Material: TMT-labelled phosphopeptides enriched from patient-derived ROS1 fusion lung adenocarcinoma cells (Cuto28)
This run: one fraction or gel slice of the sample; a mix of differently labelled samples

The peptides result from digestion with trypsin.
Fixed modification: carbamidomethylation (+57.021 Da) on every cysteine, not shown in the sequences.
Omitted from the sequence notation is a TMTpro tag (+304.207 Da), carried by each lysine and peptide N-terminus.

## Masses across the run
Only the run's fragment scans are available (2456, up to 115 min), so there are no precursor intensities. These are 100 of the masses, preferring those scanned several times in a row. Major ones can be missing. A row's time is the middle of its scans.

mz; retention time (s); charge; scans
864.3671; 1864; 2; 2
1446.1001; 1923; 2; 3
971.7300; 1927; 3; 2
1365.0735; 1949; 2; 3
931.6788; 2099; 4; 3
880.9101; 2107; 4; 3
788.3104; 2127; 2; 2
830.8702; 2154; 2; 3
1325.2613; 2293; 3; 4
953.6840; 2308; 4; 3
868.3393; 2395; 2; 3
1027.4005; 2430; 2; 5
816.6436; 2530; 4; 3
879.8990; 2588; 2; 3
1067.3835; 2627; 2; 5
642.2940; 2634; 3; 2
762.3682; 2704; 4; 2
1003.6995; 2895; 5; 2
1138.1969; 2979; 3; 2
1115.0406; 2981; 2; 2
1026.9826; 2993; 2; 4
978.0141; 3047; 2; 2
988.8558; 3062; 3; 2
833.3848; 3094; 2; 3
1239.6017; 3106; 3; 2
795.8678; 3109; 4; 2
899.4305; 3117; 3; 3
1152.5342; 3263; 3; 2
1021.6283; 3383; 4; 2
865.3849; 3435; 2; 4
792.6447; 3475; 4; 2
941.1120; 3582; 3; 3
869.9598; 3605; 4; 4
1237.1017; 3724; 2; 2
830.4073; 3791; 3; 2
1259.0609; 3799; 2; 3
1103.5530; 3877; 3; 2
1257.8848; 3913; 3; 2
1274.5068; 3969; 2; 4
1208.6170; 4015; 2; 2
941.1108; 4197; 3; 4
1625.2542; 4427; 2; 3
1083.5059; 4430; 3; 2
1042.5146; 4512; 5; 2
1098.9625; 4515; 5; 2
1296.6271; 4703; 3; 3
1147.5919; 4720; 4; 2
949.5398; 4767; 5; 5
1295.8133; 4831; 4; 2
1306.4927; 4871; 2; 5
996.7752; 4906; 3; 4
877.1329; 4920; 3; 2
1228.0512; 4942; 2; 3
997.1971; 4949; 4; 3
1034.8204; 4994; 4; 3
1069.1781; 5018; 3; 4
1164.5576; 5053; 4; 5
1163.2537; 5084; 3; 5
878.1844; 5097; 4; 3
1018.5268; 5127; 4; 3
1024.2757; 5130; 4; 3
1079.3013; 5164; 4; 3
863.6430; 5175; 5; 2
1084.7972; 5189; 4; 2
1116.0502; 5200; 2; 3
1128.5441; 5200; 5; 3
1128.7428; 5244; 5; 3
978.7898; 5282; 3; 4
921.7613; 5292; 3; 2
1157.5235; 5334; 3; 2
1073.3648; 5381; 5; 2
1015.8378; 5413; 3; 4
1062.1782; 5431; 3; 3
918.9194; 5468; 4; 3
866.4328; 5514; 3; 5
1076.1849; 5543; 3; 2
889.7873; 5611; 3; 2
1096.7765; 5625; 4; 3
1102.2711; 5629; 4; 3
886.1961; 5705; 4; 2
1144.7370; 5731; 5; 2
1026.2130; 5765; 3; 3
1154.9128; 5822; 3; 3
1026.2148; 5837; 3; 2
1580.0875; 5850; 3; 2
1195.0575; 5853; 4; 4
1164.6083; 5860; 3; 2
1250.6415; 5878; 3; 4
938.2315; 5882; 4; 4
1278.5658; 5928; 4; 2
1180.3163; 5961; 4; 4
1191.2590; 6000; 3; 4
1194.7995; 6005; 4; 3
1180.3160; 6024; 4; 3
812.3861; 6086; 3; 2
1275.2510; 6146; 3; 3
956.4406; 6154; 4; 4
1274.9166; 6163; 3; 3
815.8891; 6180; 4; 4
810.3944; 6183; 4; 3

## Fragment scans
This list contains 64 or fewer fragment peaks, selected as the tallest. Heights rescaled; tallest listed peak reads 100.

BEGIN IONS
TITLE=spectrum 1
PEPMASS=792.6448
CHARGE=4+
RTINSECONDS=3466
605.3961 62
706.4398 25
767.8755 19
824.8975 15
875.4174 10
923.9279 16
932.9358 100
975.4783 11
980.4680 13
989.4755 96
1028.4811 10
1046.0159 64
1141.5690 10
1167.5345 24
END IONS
Ions assigned:
605.3961,y3
706.4398,y4
1028.4811,b6
1141.5690,b7
767.8755,b10^2+
824.8975,b11^2+
875.4174,b12^2+
932.9358,b13^2+
989.4755,b14^2+
1046.0159,b15^2+
1167.5345,b16^2+
923.9279,b13-H2O^2+
980.4680,b14-H2O^2+
Sequence: NTDYTELHQQNTDLIY[Phospho]QTGPK
Estimated probability: 99%
Could also be: -
Protein: Golgin subfamily A member 5 (GOLGA5, Q8TBA6)

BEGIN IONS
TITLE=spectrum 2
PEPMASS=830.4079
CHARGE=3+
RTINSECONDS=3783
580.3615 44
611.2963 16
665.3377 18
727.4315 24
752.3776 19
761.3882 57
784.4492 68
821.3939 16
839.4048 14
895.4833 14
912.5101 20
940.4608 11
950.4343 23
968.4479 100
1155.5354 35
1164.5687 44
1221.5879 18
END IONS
Ions assigned:
580.3615,y2
727.4315,y3
784.4492,y4
912.5101,y5
1155.5354,y6
761.3882,y10^2+
665.3377,b4
752.3776,b5
839.4048,b6
968.4479,b7
1164.5687,b9
1221.5879,b10
895.4833,y5-NH3
821.3939,b6-H2O
950.4343,b7-H2O
Sequence: SDSASSEPVGIY[Phospho]QGFEK
Estimated probability: 99%
Could also be: -
Protein: Protein kinase C delta type (PRKCD, Q05655)

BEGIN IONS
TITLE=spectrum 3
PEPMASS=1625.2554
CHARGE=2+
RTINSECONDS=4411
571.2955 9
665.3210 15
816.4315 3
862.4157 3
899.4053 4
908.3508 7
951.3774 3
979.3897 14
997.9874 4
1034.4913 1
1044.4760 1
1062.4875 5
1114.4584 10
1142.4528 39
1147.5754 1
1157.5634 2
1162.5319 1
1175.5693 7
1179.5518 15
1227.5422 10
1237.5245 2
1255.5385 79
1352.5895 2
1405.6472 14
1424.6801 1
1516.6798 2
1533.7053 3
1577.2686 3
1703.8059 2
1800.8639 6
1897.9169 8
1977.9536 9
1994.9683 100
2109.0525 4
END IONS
Ions assigned:
571.2955,y5
862.4157,y8
1179.5518,y11
1405.6472,y13
1533.7053,y14
1703.8059,y16
1800.8639,y17
1897.9169,y18
1994.9683,y19
997.9874,y19^2+
665.3210,b4
908.3508,b5
979.3897,b6
1142.4528,b7
1255.5385,b8
1352.5895,b9
1162.5319,y11-NH3
1516.6798,y14-NH3
1977.9536,y19-NH3
1237.5245,b8-H2O
1114.4584,a7
1227.5422,a8
Sequence: GGMDY[Phospho]AYIPPPGLQPEPGYGYAPNQGR
Estimated probability: 99%
Could also be: -
Protein: Lipoma-preferred partner (LPP, Q93052)

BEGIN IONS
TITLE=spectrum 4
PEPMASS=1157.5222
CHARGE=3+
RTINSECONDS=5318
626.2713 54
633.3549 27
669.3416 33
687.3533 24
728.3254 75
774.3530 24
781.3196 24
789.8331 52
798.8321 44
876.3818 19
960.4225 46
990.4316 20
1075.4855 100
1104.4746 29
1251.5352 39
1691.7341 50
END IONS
Ions assigned:
728.3254,y7
1075.4855,y10
633.3549,b3
876.3818,b4
990.4316,b5
1104.4746,b6
1251.5352,b7
960.4225,y9-H2O
1691.7341,b12-H2O
Sequence: EAQY[Phospho]NNFSGNSLPEYPTVPSYPGSGQWP
Estimated probability: 90%
Could also be: -
Protein: Secretory carrier-associated membrane protein 4 (SCAMP4, Q969E2)

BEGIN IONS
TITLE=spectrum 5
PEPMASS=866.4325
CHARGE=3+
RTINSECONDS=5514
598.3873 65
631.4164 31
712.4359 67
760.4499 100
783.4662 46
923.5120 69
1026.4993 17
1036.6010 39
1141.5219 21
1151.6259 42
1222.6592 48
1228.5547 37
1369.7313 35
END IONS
Ions assigned:
598.3873,y2
712.4359,y3
783.4662,y4
1026.4993,y5
1141.5219,y6
1228.5547,y7
760.4499,b4
923.5120,b5
1036.6010,b6
1151.6259,b7
1222.6592,b8
1369.7313,b9
Sequence: VVQEYIDAFSDY[Phospho]ANFK
Estimated probability: 99%
Could also be: -
Protein: Receptor-type tyrosine-protein phosphatase alpha (PTPRA, P18433)

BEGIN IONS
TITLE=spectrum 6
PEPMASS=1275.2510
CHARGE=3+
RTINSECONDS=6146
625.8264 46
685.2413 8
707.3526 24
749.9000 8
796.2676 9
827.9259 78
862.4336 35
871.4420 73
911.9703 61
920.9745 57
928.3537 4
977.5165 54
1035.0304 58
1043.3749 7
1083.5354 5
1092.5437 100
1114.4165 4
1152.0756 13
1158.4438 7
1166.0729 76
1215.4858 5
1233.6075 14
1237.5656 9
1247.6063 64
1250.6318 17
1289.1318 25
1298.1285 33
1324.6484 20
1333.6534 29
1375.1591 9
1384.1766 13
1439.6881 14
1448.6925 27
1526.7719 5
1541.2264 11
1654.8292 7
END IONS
Ions assigned:
928.3537,y7
1158.4438,y9
1250.6318,b8
625.8264,b8^2+
707.3526,b9^2+
1526.7719,b10
1654.8292,b11
827.9259,b11^2+
871.4420,b12^2+
920.9745,b13^2+
977.5165,b14^2+
1035.0304,b15^2+
1092.5437,b16^2+
1166.0729,b17^2+
1247.6063,b18^2+
1298.1285,b19^2+
1333.6534,b20^2+
1384.1766,b21^2+
1448.6925,b22^2+
1541.2264,b24^2+
1233.6075,b8-NH3
862.4336,b12-H2O^2+
911.9703,b13-H2O^2+
1083.5354,b16-H2O^2+
1289.1318,b19-H2O^2+
1324.6484,b20-H2O^2+
1375.1591,b21-H2O^2+
1439.6881,b22-H2O^2+
Sequence: AEERPTFDYLQSVLDDFYTATEGQY[Phospho]QQQP
Estimated probability: 99%
Could also be: -
Protein: Tyrosine-protein kinase Lyn (LYN, P07948)

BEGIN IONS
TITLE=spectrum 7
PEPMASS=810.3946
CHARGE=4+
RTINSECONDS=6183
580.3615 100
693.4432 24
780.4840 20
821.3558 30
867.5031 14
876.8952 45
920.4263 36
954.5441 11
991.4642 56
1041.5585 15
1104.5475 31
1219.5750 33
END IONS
Ions assigned:
580.3615,y2
693.4432,y3
780.4840,y4
867.5031,y5
954.5441,y6
1041.5585,y7
821.3558,b3
920.4263,b4
991.4642,b5
1104.5475,b6
1219.5750,b7
Sequence: LCY[Phospho]VALDFEQEMATAASSSSLEK
Estimated probability: 99%
Could also be: -
Protein: Actin, cytoplasmic 2 (ACTG1, P63261) (or a close relative)

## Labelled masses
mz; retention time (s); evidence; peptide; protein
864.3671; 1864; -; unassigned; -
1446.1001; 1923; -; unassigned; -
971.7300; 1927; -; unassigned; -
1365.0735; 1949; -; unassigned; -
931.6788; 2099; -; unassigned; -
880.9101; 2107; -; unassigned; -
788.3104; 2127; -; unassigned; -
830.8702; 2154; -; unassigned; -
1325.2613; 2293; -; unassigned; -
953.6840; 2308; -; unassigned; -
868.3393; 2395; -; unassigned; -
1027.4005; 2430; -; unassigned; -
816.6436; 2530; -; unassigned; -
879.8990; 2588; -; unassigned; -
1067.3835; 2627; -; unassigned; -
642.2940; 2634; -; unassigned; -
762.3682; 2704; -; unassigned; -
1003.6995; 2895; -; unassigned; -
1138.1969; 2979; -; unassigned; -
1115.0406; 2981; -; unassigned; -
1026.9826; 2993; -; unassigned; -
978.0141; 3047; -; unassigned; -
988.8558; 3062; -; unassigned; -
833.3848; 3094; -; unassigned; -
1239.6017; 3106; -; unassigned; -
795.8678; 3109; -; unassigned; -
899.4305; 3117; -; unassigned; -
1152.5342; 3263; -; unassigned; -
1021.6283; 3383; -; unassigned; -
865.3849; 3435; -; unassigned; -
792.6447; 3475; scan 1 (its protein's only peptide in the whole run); NTDYTELHQQNTDLIY[Phospho]QTGPK; GOLGA5 (rests on one peptide)
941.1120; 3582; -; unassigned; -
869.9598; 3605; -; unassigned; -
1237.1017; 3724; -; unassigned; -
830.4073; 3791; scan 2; SDSASSEPVGIY[Phospho]QGFEK; PRKCD
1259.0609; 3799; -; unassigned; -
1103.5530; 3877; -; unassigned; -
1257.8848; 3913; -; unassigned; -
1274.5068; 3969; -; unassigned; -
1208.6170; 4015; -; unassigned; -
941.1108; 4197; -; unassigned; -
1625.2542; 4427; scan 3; GGMDY[Phospho]AYIPPPGLQPEPGYGYAPNQGR; LPP
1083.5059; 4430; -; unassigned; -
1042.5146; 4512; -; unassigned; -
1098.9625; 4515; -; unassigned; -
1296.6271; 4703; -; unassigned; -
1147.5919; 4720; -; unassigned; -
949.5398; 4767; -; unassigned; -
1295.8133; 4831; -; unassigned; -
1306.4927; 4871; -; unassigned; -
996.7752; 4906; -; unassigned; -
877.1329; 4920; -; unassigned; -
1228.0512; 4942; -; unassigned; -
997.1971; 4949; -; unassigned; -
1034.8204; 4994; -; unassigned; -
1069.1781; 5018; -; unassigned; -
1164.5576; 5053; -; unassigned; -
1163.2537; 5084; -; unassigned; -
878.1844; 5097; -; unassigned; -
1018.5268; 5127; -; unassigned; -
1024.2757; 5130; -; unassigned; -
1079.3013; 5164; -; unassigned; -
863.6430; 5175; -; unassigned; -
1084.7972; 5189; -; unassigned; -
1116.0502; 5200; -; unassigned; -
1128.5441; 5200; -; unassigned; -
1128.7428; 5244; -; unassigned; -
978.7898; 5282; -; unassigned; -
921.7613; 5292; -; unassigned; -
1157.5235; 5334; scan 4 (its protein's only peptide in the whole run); EAQY[Phospho]NNFSGNSLPEYPTVPSYPGSGQWP; SCAMP4 (rests on one peptide)
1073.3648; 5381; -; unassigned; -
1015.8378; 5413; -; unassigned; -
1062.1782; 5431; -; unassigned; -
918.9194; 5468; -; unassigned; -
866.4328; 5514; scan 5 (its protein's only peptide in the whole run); VVQEYIDAFSDY[Phospho]ANFK; PTPRA (rests on one peptide)
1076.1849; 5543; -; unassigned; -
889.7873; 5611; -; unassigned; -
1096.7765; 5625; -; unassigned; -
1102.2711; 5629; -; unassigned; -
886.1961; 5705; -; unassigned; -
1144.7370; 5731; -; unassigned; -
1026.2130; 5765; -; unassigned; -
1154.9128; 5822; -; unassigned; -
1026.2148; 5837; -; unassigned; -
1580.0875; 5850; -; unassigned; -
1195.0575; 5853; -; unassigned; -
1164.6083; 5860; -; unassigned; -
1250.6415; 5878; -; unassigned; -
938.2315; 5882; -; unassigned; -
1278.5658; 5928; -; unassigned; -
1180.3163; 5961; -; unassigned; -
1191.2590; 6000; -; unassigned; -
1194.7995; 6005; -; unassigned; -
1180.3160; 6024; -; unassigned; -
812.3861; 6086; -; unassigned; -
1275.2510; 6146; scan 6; AEERPTFDYLQSVLDDFYTATEGQY[Phospho]QQQP; LYN
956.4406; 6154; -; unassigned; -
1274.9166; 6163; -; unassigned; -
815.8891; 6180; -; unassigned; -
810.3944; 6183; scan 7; LCY[Phospho]VALDFEQEMATAASSSSLEK; ACTG1 (or a close relative)

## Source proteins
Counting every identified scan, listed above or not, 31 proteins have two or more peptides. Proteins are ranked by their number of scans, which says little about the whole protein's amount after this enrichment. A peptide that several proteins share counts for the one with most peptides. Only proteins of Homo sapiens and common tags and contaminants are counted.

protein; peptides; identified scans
Catenin delta-1 (CTNND1, O60716); 7; 27
Actin, cytoplasmic 2 (ACTG1, P63261) (or a close relative); 3; 9
Tyrosine-protein kinase Lyn (LYN, P07948); 3; 7
GRB2-associated-binding protein 2 (GAB2, Q9UQC2); 2; 7
Proto-oncogene tyrosine-protein kinase ROS (ROS1, P08922); 5; 6
Protein kinase C delta type (PRKCD, Q05655); 3; 6
Receptor-type tyrosine-protein phosphatase eta (PTPRJ, Q12913); 2; 6
Occludin (OCLN, Q16625); 3; 5
Lipoma-preferred partner (LPP, Q93052); 2; 5
Phosphoprotein associated with glycosphingolipid-enriched microdomains 1 (PAG1, Q9NWQ8); 3; 4
Integrin beta-4 (ITGB4, P16144); 3; 4
Neuroblast differentiation-associated protein AHNAK (AHNAK, Q09666); 2; 4
CUB domain-containing protein 1 (CDCP1, Q9H5V8); 2; 4
Ubiquitin-associated protein 2-like (UBAP2L, Q14157); 2; 4
Breakpoint cluster region protein (BCR, P11274); 2; 4
Septin-9 (SEPTIN9, Q9UHD8); 2; 4
Receptor tyrosine-protein kinase erbB-3 (ERBB3, P21860); 2; 4
Ras GTPase-activating-like protein IQGAP1 (IQGAP1, P46940); 3; 3
Receptor tyrosine-protein kinase erbB-2 (ERBB2, P04626); 3; 3
Docking protein 1 (DOK1, Q99704); 2; 3
Myosin-9 (MYH9, P35579); 2; 3
Desmoglein-2 (DSG2, Q14126); 2; 3
Receptor-type tyrosine-protein phosphatase H (PTPRH, Q9HD43); 2; 3
Discoidin, CUB and LCCL domain-containing protein 2 (DCBLD2, Q96PD2); 2; 3
Isoform 2 of Plakophilin-4 (PKP4, Q99569-2) (or a close relative); 2; 3
Cysteine-rich tail protein 1 (CYSRT1, A8MQ03); 2; 2
Insulin receptor substrate 2 (IRS2, Q9Y4H2); 2; 2
Arf-GAP with Rho-GAP domain, ANK repeat and PH domain-containing protein 2 (ARAP2, Q8WZ64); 2; 2
Alpha-enolase (ENO1, P06733); 2; 2
Nectin-2 (NECTIN2, Q92692); 2; 2
Tyrosine-protein kinase FRK (FRK, P42685); 2; 2